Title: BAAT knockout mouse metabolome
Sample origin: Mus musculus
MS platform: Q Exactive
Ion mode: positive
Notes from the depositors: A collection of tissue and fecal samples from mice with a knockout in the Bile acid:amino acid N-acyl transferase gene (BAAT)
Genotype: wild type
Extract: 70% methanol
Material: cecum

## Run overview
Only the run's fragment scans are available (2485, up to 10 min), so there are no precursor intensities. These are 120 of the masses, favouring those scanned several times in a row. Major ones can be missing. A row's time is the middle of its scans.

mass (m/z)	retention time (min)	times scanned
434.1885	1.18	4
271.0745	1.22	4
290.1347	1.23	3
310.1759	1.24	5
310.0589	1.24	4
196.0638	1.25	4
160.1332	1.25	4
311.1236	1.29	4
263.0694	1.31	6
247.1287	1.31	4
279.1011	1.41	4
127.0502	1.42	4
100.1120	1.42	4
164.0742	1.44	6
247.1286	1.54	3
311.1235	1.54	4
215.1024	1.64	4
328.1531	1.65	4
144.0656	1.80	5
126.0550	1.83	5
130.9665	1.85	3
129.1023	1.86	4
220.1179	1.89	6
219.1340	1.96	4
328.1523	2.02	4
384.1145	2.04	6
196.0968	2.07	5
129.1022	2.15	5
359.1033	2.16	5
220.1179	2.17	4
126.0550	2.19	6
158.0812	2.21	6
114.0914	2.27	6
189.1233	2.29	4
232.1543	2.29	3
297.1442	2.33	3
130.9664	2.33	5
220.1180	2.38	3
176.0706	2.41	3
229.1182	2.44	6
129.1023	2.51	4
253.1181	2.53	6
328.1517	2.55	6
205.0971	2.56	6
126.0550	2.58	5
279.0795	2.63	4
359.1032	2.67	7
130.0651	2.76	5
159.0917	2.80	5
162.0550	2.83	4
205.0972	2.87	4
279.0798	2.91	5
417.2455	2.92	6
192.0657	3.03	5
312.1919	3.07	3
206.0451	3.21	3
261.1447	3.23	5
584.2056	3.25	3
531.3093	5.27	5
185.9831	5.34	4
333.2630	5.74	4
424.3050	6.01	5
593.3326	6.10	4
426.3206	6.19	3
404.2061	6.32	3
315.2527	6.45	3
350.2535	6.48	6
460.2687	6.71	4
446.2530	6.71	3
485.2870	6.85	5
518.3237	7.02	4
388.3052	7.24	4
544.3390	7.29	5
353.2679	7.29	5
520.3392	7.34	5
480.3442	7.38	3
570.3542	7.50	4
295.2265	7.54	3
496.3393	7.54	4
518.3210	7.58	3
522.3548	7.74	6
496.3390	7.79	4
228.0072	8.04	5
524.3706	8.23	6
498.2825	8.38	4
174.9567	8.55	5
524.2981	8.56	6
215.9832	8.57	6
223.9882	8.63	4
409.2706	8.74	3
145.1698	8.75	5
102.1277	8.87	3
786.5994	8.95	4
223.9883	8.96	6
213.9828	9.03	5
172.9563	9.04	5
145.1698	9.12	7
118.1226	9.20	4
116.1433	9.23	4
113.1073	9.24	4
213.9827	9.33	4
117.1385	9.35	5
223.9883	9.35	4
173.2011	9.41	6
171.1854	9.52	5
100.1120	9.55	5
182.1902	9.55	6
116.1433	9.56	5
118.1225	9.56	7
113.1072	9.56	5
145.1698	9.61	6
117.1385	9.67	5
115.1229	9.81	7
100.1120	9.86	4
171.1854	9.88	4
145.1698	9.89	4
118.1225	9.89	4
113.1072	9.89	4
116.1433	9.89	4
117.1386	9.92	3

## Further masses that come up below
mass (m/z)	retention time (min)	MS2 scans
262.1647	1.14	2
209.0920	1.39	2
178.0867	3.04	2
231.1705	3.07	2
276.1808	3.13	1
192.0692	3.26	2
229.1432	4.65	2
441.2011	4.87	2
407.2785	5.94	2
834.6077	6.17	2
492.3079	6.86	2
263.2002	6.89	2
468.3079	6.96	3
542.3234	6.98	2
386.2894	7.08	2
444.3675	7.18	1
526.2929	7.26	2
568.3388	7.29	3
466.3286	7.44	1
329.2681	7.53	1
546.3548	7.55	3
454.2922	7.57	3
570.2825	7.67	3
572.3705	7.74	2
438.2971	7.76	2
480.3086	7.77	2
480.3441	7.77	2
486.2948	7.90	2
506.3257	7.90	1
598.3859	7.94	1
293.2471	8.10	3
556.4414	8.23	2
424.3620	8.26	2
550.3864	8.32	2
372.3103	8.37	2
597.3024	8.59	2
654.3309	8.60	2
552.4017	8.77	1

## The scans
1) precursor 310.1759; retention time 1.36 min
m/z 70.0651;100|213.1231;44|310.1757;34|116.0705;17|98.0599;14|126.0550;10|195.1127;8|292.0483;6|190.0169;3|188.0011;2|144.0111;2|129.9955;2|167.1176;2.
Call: Likely Pro-Pro-Pro, O=C(O)C1CCCN1C(=O)C1CCCN1C(=O)C1CCCN1 or a close isomer (C15H23N3O4, [M+H]+). Class: Polypeptides.
Annotated peaks:
  70.0651 C4H8N+
  98.0599 C5H8NO+
  116.0705 C5H10NO2+
  126.0550 C6H8NO2+
  195.1127 C10H15N2O2+
  213.1231 C10H17N2O3+
  310.1757 C15H24N3O4+ precursor

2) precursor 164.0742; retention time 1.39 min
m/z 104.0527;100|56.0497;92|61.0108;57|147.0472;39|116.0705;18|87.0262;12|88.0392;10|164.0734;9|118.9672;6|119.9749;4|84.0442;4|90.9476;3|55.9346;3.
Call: Putatively Methionine methyl ester (C6H13NO2S, [M+H]+): O=C(OC)C(N)CCSC Isomers are not excluded.
Annotated peaks:
  56.0497 C3H6N+
  61.0108 C2H5S+
  84.0442 C4H6NO+
  87.0262 C4H7S+
  88.0392 C3H6NO2+
  104.0527 C4H10NS+
  116.0705 C5H10NO2+
  147.0472 C6H11O2S+
  164.0734 C6H14NO2S+ precursor

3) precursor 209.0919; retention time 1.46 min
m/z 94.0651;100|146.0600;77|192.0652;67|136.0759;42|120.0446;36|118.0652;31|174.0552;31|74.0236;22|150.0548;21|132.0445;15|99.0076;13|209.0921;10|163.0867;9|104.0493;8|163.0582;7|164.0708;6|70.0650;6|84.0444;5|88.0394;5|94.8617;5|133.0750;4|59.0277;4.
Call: Putatively Kynurenine (C10H12N2O3, [M+H]+): Nc1ccccc1C(=O)CC(N)C(=O)O A positional isomer or stereoisomer could give the same spectrum.
Annotated peaks:
  74.0236 C2H4NO2+
  88.0394 C3H6NO2+
  94.0651 C6H8N+
  99.0076 C4H3O3+
  104.0493 C7H6N+
  118.0652 C8H8N+
  120.0446 C7H6NO+
  132.0445 C8H6NO+
  136.0759 C8H10NO+
  146.0600 C9H8NO+
  150.0548 C8H8NO2+
  163.0867 C9H11N2O+
  164.0708 C9H10NO2+
  174.0552 C10H8NO2+
  192.0652 C10H10NO3+
  209.0921 C10H13N2O3+ precursor

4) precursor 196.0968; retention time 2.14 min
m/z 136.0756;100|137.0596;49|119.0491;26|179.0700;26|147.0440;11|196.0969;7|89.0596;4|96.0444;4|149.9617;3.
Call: Tyrosine methyl ester, C10H13NO3, [M+H]+, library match (level 2). SMILES COC(=O)C(N)Cc1ccc(O)cc1.
Annotated peaks:
  119.0491 C8H7O+
  136.0756 C8H10NO+ tyrosine immonium
  137.0596 C8H9O2+
  147.0440 C9H7O2+
  179.0700 C10H11O3+
  196.0969 C10H14NO3+ precursor

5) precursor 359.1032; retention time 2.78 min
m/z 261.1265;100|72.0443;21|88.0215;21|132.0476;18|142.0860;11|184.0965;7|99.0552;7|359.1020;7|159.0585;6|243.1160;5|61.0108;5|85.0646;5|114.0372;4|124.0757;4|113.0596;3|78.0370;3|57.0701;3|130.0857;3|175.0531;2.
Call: [M+H]+ of C11H23N2O7PS, probably Phosphopantetheine, CC(C)(COP(=O)(O)O)C(O)C(=O)NCCC(=O)NCCS. Class: Organic phosphoric acids and derivatives.
Annotated peaks:
  61.0108 C2H5S+
  72.0443 C3H6NO+
  85.0646 C5H9O+
  88.0215 C3H6NS+
  99.0552 C4H7N2O+
  114.0372 C5H8NS+
  124.0757 C7H10NO+
  132.0476 C5H10NOS+
  142.0860 C7H12NO2+
  159.0585 C6H11N2OS+
  184.0965 C9H14NO3+
  261.1265 C11H21N2O3S+
  359.1020 C11H24N2O7PS+ precursor
Possible structures for C11H23N2O7PS [M+H]+ (probability):
  Phosphopantetheine, CC(C)(COP(=O)(O)O)C(O)C(=O)NCCC(=O)NCCS, p=80%
  other, p=20%

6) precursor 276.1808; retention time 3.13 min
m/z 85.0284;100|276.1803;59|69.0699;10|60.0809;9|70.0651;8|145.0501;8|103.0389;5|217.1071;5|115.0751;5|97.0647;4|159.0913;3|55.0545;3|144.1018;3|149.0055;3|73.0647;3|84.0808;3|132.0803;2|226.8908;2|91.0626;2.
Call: CAR 6:0;O, C13H25NO5, [M+H]+; acylcarnitine by its class-specific fragments. The places of the oxygens and of any double bond are not determined.
Annotated peaks:
  60.0809 C3H10N+
  69.0699 C5H9+
  70.0651 C4H8N+
  85.0284 C4H5O2+
  103.0389 C4H7O3+
  115.0751 C6H11O2+
  145.0501 C6H9O4+
  217.1071 C10H17O5+
  276.1803 C13H26NO5+ precursor

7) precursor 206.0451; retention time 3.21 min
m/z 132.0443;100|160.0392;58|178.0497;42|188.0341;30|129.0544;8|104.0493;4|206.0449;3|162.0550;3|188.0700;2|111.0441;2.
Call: [M+H]+ of C10H7NO4; best candidate, uncertain: xanthurenic acid, O=C(O)c1cc(O)c2cccc(O)c2n1.
Annotated peaks:
  132.0443 C8H6NO+
  160.0392 C9H6NO2+
  178.0497 C9H8NO3+
  188.0341 C10H6NO3+
  206.0449 C10H8NO4+ precursor
Possible structures for C10H7NO4 [M+H]+ (probability):
  xanthurenic acid, O=C(O)c1cc(O)c2cccc(O)c2n1, p=64%
  other, p=36%

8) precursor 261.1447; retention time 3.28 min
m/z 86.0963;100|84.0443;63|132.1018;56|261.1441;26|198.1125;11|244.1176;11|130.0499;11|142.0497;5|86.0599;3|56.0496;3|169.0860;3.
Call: Putatively gamma-Glutamylleucine (C11H20N2O5, [M+H]+): CC(C)CC(NC(=O)CCC(N)C(=O)O)C(=O)O Regioisomers cannot be ruled out by MS2.
Annotated peaks:
  56.0496 C3H6N+
  84.0443 C4H6NO+
  86.0599 C4H8NO+
  86.0963 C5H12N+
  130.0499 C5H8NO3+
  132.1018 C6H14NO2+
  142.0497 C6H8NO3+
  169.0860 C9H13O3+
  198.1125 C10H16NO3+
  244.1176 C11H18NO5+
  261.1441 C11H21N2O5+ precursor

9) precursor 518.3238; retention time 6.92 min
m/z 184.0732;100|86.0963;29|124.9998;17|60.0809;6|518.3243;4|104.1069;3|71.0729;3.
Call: LPC 18:3, C26H48NO7P, [M+H]+; lysophosphatidylcholine by its class-specific fragments. Double-bond position and branching are not determined.
Annotated peaks:
  60.0809 C3H10N+
  86.0963 C5H12N+
  124.9998 C2H6O4P+
  184.0732 C5H15NO4P+
  518.3243 C26H49NO7P+ precursor

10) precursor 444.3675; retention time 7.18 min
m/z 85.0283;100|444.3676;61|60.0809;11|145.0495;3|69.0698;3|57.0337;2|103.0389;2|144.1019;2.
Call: CAR 18:0;O, C25H49NO5, [M+H]+; acylcarnitine by its class-specific fragments. The places of the oxygens and of any double bond are not determined.
Annotated peaks:
  60.0809 C3H10N+
  85.0283 C4H5O2+
  444.3676 C25H50NO5+ precursor

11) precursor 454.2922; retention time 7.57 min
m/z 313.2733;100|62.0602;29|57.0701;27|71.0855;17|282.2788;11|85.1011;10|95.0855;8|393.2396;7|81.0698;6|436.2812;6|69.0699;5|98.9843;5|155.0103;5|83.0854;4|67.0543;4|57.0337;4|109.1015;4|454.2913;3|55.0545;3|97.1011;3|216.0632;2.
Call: Lipid: LPE 16:0 (C21H44NO7P, [M+H]+).
Annotated peaks:
  57.0337 C3H5O+
  57.0701 C4H9+
  62.0602 C2H8NO+
  67.0543 C5H7+
  69.0699 C5H9+
  71.0855 C5H11+
  81.0698 C6H9+
  83.0854 C6H11+
  85.1011 C6H13+
  95.0855 C7H11+
  98.9843 H4O4P+
  155.0103 C3H8O5P+
  282.2788 C18H36NO+
  313.2733 C19H37O3+
  393.2396 C19H38O6P+
  436.2812 C21H43NO6P+
  454.2913 C21H45NO7P+ precursor

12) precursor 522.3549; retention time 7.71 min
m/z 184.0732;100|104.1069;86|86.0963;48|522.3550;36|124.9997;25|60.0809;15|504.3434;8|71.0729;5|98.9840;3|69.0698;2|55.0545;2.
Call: Level 3: LPC 18:1 | C26H52NO7P | [M+H]+. The chain is known only by its carbons and double bonds.
Annotated peaks:
  60.0809 C3H10N+
  86.0963 C5H12N+
  104.1069 C5H14NO+
  124.9997 C2H6O4P+
  184.0732 C5H15NO4P+
  504.3434 C26H51NO6P+
  522.3550 C26H53NO7P+ precursor

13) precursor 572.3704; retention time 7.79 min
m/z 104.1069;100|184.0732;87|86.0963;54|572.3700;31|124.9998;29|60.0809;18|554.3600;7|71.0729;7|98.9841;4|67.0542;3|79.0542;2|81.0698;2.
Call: Fragments are those of a lysophosphatidylcholine. Mass fits LPC 22:4, C30H54NO7P, as [M+H]+. The chain is known only by its carbons and double bonds.
Annotated peaks:
  60.0809 C3H10N+
  86.0963 C5H12N+
  104.1069 C5H14NO+
  124.9998 C2H6O4P+
  184.0732 C5H15NO4P+
  554.3600 C30H53NO6P+
  572.3700 C30H55NO7P+ precursor

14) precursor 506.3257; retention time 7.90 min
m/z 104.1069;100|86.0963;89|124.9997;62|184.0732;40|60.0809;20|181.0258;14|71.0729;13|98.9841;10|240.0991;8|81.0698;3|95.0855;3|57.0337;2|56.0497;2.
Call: Fragments are those of a lysophosphatidylcholine. Mass fits LPC 17:2, C25H48NO7P, as [M+H]+. Double-bond position and branching are not determined.
Annotated peaks:
  60.0809 C3H10N+
  86.0963 C5H12N+
  98.9841 H4O4P+
  104.1069 C5H14NO+
  124.9997 C2H6O4P+
  181.0258 C5H10O5P+
  184.0732 C5H15NO4P+
  240.0991 C8H19NO5P+

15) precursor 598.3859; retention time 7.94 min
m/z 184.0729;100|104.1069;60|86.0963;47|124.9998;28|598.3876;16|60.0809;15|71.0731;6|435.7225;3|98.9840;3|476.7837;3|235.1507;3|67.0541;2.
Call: Lipid: LPC 24:5 (C32H56NO7P, [M+H]+). The chain is known only by its carbons and double bonds.
Annotated peaks:
  60.0809 C3H10N+
  86.0963 C5H12N+
  104.1069 C5H14NO+
  124.9998 C2H6O4P+
  184.0729 C5H15NO4P+
  598.3876 C32H57NO7P+ precursor

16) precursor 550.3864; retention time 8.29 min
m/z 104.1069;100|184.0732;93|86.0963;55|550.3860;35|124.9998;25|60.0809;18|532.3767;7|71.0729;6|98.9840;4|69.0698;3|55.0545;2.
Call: [M+H]+ of LPC 20:1, C28H56NO7P (rule-based lipid annotation). Double-bond position and branching are not determined.
Annotated peaks:
  60.0809 C3H10N+
  86.0963 C5H12N+
  104.1069 C5H14NO+
  124.9998 C2H6O4P+
  184.0732 C5H15NO4P+
  532.3767 C28H55NO6P+
  550.3860 C28H57NO7P+ precursor

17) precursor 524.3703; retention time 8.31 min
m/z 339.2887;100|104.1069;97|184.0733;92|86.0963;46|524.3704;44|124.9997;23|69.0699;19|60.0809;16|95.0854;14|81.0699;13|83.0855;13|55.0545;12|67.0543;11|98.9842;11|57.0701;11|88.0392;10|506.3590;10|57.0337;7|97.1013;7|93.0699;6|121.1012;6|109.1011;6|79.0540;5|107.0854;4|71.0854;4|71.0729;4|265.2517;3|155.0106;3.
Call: Lipid: LPC 18:0 (C26H54NO7P, [M+H]+).
Annotated peaks:
  55.0545 C4H7+
  57.0337 C3H5O+
  57.0701 C4H9+
  60.0809 C3H10N+
  67.0543 C5H7+
  69.0699 C5H9+
  71.0854 C5H11+
  79.0540 C6H7+
  81.0699 C6H9+
  83.0855 C6H11+
  86.0963 C5H12N+
  88.0392 C3H6NO2+
  93.0699 C7H9+
  95.0854 C7H11+
  97.1013 C7H13+
  98.9842 H4O4P+
  104.1069 C5H14NO+
  107.0854 C8H11+
  109.1011 C8H13+
  121.1012 C9H13+
  124.9997 C2H6O4P+
  184.0733 C5H15NO4P+
  339.2887 C21H39O3+
  506.3590 C26H53NO6P+
  524.3704 C26H55NO7P+ precursor

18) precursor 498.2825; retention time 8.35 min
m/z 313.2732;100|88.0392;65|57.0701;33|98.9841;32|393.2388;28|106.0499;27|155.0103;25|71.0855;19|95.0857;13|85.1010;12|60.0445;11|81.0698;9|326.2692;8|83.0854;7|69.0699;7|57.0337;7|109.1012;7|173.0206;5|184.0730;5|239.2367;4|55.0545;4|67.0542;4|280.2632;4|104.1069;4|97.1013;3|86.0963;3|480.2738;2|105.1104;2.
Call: A weak lead: LPS 16:0, C22H44NO9P, [M+H]+.
Annotated peaks:
  55.0545 C4H7+
  57.0337 C3H5O+
  57.0701 C4H9+
  60.0445 C2H6NO+
  69.0699 C5H9+
  71.0855 C5H11+
  81.0698 C6H9+
  83.0854 C6H11+
  85.1010 C6H13+
  88.0392 C3H6NO2+
  95.0857 C7H11+
  98.9841 H4O4P+
  106.0499 C3H8NO3+
  109.1012 C8H13+
  155.0103 C3H8O5P+
  173.0206 C3H10O6P+
  184.0730 C5H15NO4P+
  239.2367 C16H31O+
  313.2732 C19H37O3+
  326.2692 C19H36NO3+
  393.2388 C19H38O6P+

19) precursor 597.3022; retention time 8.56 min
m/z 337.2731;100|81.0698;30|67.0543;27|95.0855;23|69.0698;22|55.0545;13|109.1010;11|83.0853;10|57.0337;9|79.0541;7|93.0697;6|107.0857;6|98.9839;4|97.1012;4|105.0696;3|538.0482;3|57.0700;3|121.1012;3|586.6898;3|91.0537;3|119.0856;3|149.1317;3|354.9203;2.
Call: A weak lead: LPI 18:2, C27H49O12P, [M+H]+.
Annotated peaks:
  55.0545 C4H7+
  57.0337 C3H5O+
  67.0543 C5H7+
  69.0698 C5H9+
  79.0541 C6H7+
  81.0698 C6H9+
  83.0853 C6H11+
  93.0697 C7H9+
  95.0855 C7H11+
  98.9839 H4O4P+
  107.0857 C8H11+
  109.1010 C8H13+
  337.2731 C21H37O3+

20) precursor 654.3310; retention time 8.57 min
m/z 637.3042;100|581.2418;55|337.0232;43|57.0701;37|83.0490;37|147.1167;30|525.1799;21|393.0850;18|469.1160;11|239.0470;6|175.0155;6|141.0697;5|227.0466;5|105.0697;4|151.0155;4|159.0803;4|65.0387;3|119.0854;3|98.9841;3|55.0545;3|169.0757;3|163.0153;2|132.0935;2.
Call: [M+NH4]+ of C33H50O8P2; best candidate, uncertain: CC(C)(C)c1ccc(OP2(=O)OCC3(CO2)COP(=O)(Oc2ccc(C(C)(C)C)cc2C(C)(C)C)OC3)c(C(C)(C)C)c1.
Annotated peaks:
  57.0701 C4H9+
  83.0490 C5H7O+
  141.0697 C11H9+
  147.1167 C11H15+
  175.0155 C6H8O4P+
  227.0466 C10H12O4P+
  239.0470 C11H12O4P+
  337.0232 C11H15O8P2+
  393.0850 C15H23O8P2+
  469.1160 C21H27O8P2+
  525.1799 C25H35O8P2+
  581.2418 C29H43O8P2+
  637.3042 C33H51O8P2+
Possible structures for C33H50O8P2 [M+NH4]+ (probability):
  CC(C)(C)c1ccc(OP2(=O)OCC3(CO2)COP(=O)(Oc2ccc(C(C)(C)C)cc2C(C)(C)C)OC3)c(C(C)(C)C)c1, p=51%
  other, p=49%

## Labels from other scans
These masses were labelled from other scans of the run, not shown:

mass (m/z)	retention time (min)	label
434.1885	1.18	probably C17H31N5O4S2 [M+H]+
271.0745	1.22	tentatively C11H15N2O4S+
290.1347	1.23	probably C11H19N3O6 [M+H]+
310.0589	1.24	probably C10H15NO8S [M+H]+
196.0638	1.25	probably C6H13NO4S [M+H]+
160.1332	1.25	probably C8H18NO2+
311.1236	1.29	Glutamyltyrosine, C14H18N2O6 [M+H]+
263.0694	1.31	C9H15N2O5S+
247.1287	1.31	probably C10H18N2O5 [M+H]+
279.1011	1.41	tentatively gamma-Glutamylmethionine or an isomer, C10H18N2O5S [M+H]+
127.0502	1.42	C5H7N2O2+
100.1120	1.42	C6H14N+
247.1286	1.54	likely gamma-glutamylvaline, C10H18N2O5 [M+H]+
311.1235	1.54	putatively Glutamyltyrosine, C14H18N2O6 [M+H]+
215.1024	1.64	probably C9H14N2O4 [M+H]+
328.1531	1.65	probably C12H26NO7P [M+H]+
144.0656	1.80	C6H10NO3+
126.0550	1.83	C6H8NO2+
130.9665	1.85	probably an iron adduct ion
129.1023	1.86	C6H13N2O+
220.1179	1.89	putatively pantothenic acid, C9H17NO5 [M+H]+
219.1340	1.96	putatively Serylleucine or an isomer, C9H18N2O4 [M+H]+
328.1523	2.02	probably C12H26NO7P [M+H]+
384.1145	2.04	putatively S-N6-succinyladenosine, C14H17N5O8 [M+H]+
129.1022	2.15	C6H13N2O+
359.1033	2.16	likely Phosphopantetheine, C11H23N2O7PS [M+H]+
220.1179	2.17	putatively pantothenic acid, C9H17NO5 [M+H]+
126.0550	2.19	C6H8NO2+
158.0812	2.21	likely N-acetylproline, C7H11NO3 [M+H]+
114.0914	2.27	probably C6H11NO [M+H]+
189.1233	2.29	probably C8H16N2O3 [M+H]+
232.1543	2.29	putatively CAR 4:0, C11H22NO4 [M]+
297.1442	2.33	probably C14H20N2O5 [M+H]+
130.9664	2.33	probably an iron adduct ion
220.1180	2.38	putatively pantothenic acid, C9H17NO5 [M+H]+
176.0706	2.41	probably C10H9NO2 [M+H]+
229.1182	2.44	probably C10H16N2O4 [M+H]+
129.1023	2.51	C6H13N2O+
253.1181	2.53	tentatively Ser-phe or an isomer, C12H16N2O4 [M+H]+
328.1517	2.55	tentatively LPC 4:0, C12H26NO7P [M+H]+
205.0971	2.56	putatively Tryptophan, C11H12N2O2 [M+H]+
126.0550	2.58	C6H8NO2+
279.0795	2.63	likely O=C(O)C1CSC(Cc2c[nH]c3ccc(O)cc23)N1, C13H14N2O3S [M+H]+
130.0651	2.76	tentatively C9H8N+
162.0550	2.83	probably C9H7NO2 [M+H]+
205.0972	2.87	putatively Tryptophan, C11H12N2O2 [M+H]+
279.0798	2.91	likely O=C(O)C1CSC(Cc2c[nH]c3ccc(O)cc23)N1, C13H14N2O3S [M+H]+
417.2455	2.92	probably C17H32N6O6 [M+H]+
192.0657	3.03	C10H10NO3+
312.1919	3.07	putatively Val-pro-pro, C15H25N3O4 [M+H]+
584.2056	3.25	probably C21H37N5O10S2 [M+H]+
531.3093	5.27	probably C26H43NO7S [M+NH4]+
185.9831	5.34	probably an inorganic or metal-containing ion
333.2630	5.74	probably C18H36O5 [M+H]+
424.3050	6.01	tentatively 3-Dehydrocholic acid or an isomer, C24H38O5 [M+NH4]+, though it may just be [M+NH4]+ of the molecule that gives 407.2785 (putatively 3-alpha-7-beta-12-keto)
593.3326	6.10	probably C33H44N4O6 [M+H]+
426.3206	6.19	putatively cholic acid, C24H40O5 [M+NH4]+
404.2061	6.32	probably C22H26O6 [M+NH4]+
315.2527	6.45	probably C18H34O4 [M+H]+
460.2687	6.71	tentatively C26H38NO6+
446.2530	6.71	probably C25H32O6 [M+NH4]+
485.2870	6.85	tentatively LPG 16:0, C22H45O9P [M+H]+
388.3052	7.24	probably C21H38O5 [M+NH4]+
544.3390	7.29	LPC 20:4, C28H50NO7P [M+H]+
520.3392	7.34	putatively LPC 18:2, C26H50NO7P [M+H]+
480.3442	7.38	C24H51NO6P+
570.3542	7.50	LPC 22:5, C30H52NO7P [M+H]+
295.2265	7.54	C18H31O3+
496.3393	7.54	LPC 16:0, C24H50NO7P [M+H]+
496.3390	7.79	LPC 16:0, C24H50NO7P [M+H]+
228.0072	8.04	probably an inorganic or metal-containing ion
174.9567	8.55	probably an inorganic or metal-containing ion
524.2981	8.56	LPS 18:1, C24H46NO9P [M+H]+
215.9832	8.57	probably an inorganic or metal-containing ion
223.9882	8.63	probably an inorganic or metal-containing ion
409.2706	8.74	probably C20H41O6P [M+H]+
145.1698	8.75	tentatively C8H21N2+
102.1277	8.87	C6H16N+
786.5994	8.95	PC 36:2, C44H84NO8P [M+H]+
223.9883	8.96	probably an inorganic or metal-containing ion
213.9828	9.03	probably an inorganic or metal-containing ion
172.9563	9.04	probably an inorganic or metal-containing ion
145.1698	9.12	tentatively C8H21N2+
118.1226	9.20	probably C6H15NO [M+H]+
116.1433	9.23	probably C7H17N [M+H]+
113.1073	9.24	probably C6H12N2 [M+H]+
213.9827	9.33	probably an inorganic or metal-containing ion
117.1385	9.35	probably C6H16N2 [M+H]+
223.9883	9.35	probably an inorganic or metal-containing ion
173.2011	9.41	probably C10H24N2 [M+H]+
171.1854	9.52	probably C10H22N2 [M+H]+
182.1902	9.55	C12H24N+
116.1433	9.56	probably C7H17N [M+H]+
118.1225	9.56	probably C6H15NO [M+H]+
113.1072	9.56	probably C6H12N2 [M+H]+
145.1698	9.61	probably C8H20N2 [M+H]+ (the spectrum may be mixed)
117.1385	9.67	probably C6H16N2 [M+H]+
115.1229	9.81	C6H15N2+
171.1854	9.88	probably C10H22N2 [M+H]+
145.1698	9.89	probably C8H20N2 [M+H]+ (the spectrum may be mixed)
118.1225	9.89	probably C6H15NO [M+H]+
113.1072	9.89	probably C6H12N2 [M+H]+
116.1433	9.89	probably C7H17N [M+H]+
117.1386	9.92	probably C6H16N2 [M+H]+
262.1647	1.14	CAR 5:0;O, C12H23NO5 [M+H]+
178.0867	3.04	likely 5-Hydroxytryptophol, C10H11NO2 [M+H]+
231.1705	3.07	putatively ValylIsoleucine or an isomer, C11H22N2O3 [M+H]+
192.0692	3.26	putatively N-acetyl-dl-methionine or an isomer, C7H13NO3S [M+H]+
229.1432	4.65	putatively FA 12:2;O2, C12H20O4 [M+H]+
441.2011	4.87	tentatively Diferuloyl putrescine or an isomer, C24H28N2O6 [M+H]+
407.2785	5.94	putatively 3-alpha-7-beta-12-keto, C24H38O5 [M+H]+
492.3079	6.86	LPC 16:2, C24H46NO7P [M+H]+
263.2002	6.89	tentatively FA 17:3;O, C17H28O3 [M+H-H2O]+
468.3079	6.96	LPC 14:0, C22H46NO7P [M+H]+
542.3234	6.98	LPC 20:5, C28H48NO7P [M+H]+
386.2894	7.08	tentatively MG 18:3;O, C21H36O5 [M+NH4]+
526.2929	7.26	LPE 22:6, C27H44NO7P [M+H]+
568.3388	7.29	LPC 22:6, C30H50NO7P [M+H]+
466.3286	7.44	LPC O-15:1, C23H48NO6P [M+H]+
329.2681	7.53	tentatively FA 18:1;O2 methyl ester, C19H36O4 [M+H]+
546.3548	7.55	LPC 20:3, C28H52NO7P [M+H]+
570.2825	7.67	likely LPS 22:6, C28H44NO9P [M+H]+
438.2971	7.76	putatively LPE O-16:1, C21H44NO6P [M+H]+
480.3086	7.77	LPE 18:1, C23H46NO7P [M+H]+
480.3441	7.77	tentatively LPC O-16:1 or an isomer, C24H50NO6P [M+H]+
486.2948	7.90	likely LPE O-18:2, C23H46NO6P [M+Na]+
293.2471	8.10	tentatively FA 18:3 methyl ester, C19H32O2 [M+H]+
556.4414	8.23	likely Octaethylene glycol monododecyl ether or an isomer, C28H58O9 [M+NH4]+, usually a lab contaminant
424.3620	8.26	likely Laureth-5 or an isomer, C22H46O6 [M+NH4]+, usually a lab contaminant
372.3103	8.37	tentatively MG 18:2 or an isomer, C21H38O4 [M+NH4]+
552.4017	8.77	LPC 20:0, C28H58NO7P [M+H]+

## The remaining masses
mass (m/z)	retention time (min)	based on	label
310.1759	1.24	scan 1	likely Pro-Pro-Pro or an isomer, C15H23N3O4 [M+H]+
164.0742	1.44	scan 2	putatively Methionine methyl ester, C6H13NO2S [M+H]+
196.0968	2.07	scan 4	putatively Tyrosine methyl ester, C10H13NO3 [M+H]+
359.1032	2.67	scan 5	likely Phosphopantetheine, C11H23N2O7PS [M+H]+
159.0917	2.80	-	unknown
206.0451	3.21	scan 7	tentatively xanthurenic acid, C10H7NO4 [M+H]+
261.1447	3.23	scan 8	putatively gamma-Glutamylleucine or an isomer, C11H20N2O5 [M+H]+
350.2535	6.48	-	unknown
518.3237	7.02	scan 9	LPC 18:3, C26H48NO7P [M+H]+
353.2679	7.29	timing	probably [M+H-H2O]+ of the molecule that gives 388.3052 (C21H38O5)
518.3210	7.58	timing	probably [M+Na]+ of the molecule that gives 496.3393 (LPC 16:0)
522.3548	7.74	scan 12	LPC 18:1, C26H52NO7P [M+H]+
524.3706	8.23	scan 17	LPC 18:0, C26H54NO7P [M+H]+
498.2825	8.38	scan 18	tentatively LPS 16:0, C22H44NO9P [M+H]+
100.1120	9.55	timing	probably [M+H-H2O]+ of the molecule that gives 118.1225 (C6H15NO)
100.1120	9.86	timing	probably [M+H-NH3]+ of the molecule that gives 117.1386 (C6H16N2)
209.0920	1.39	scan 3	putatively Kynurenine, C10H12N2O3 [M+H]+
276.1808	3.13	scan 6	CAR 6:0;O, C13H25NO5 [M+H]+
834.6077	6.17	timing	probably [2M+NH4]+ of the molecule that gives 426.3206 (putatively cholic acid)
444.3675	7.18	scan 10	CAR 18:0;O, C25H49NO5 [M+H]+
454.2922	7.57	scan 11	LPE 16:0, C21H44NO7P [M+H]+
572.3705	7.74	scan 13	LPC 22:4, C30H54NO7P [M+H]+
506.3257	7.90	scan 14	LPC 17:2, C25H48NO7P [M+H]+
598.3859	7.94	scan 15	LPC 24:5, C32H56NO7P [M+H]+
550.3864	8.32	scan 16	LPC 20:1, C28H56NO7P [M+H]+
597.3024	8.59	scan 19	tentatively LPI 18:2, C27H49O12P [M+H]+
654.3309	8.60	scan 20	tentatively CC(C)(C)c1ccc(OP2(=O)OCC3(CO2)COP(=O)(Oc2ccc(C(C)(C)C)cc2C(C)(C)C)OC3)c(C(C)(C)C)c1, C33H50O8P2 [M+NH4]+, usually a lab contaminant

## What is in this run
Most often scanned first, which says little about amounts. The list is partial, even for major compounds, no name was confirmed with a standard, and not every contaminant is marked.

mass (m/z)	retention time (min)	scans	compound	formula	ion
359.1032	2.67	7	likely Phosphopantetheine	C11H23N2O7PS	[M+H]+
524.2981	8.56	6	LPS 18:1	C24H46NO9P	[M+H]+
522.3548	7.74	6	LPC 18:1	C26H52NO7P	[M+H]+
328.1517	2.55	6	tentatively LPC 4:0	C12H26NO7P	[M+H]+
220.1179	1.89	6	putatively pantothenic acid	C9H17NO5	[M+H]+
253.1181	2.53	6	tentatively Ser-phe or an isomer	C12H16N2O4	[M+H]+
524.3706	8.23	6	LPC 18:0	C26H54NO7P	[M+H]+
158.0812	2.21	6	likely N-acetylproline	C7H11NO3	[M+H]+
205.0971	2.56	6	putatively Tryptophan	C11H12N2O2	[M+H]+
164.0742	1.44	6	putatively Methionine methyl ester	C6H13NO2S	[M+H]+
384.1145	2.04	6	putatively S-N6-succinyladenosine	C14H17N5O8	[M+H]+
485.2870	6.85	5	tentatively LPG 16:0	C22H45O9P	[M+H]+
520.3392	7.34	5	putatively LPC 18:2	C26H50NO7P	[M+H]+
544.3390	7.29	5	LPC 20:4	C28H50NO7P	[M+H]+
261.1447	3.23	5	putatively gamma-Glutamylleucine or an isomer	C11H20N2O5	[M+H]+
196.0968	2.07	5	putatively Tyrosine methyl ester	C10H13NO3	[M+H]+
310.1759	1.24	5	likely Pro-Pro-Pro or an isomer	C15H23N3O4	[M+H]+
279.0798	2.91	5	likely O=C(O)C1CSC(Cc2c[nH]c3ccc(O)cc23)N1	C13H14N2O3S	[M+H]+
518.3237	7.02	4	LPC 18:3	C26H48NO7P	[M+H]+
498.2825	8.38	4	tentatively LPS 16:0	C22H44NO9P	[M+H]+
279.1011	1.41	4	tentatively gamma-Glutamylmethionine or an isomer	C10H18N2O5S	[M+H]+
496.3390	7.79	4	LPC 16:0	C24H50NO7P	[M+H]+
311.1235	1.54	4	putatively Glutamyltyrosine	C14H18N2O6	[M+H]+
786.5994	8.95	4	PC 36:2	C44H84NO8P	[M+H]+
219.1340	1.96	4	putatively Serylleucine or an isomer	C9H18N2O4	[M+H]+
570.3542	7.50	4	LPC 22:5	C30H52NO7P	[M+H]+
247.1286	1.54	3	likely gamma-glutamylvaline	C10H18N2O5	[M+H]+
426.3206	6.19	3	putatively cholic acid	C24H40O5	[M+NH4]+
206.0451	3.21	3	tentatively xanthurenic acid	C10H7NO4	[M+H]+
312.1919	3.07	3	putatively Val-pro-pro	C15H25N3O4	[M+H]+
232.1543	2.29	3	putatively CAR 4:0	C11H22NO4	[M]+
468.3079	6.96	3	LPC 14:0	C22H46NO7P	[M+H]+
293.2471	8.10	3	tentatively FA 18:3 methyl ester	C19H32O2	[M+H]+
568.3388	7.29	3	LPC 22:6	C30H50NO7P	[M+H]+
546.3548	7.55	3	LPC 20:3	C28H52NO7P	[M+H]+
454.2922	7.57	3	LPE 16:0	C21H44NO7P	[M+H]+
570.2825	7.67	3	likely LPS 22:6	C28H44NO9P	[M+H]+
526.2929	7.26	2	LPE 22:6	C27H44NO7P	[M+H]+
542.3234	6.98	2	LPC 20:5	C28H48NO7P	[M+H]+
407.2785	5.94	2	putatively 3-alpha-7-beta-12-keto	C24H38O5	[M+H]+
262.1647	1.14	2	CAR 5:0;O	C12H23NO5	[M+H]+
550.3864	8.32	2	LPC 20:1	C28H56NO7P	[M+H]+
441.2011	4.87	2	tentatively Diferuloyl putrescine or an isomer	C24H28N2O6	[M+H]+
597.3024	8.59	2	tentatively LPI 18:2	C27H49O12P	[M+H]+
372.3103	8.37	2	tentatively MG 18:2 or an isomer	C21H38O4	[M+NH4]+
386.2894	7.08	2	tentatively MG 18:3;O	C21H36O5	[M+NH4]+
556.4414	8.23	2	likely Octaethylene glycol monododecyl ether or an isomer, usually a lab contaminant	C28H58O9	[M+NH4]+
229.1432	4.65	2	putatively FA 12:2;O2	C12H20O4	[M+H]+
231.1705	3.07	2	putatively ValylIsoleucine or an isomer	C11H22N2O3	[M+H]+
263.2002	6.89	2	tentatively FA 17:3;O	C17H28O3	[M+H-H2O]+
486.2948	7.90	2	likely LPE O-18:2	C23H46NO6P	[M+Na]+
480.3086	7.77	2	LPE 18:1	C23H46NO7P	[M+H]+
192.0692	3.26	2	putatively N-acetyl-dl-methionine or an isomer	C7H13NO3S	[M+H]+
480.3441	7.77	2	tentatively LPC O-16:1 or an isomer	C24H50NO6P	[M+H]+
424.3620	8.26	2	likely Laureth-5 or an isomer, usually a lab contaminant	C22H46O6	[M+NH4]+
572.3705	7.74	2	LPC 22:4	C30H54NO7P	[M+H]+
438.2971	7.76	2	putatively LPE O-16:1	C21H44NO6P	[M+H]+
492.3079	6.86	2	LPC 16:2	C24H46NO7P	[M+H]+
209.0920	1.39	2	putatively Kynurenine	C10H12N2O3	[M+H]+
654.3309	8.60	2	tentatively CC(C)(C)c1ccc(OP2(=O)OCC3(CO2)COP(=O)(Oc2ccc(C(C)(C)C)cc2C(C)(C)C)OC3)c(C(C)(C)C)c1, usually a lab contaminant	C33H50O8P2	[M+NH4]+
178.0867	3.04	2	likely 5-Hydroxytryptophol	C10H11NO2	[M+H]+
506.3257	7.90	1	LPC 17:2	C25H48NO7P	[M+H]+
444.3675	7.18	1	CAR 18:0;O	C25H49NO5	[M+H]+
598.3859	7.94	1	LPC 24:5	C32H56NO7P	[M+H]+
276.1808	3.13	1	CAR 6:0;O	C13H25NO5	[M+H]+
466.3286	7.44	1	LPC O-15:1	C23H48NO6P	[M+H]+
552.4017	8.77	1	LPC 20:0	C28H58NO7P	[M+H]+
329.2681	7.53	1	tentatively FA 18:1;O2 methyl ester	C19H36O4	[M+H]+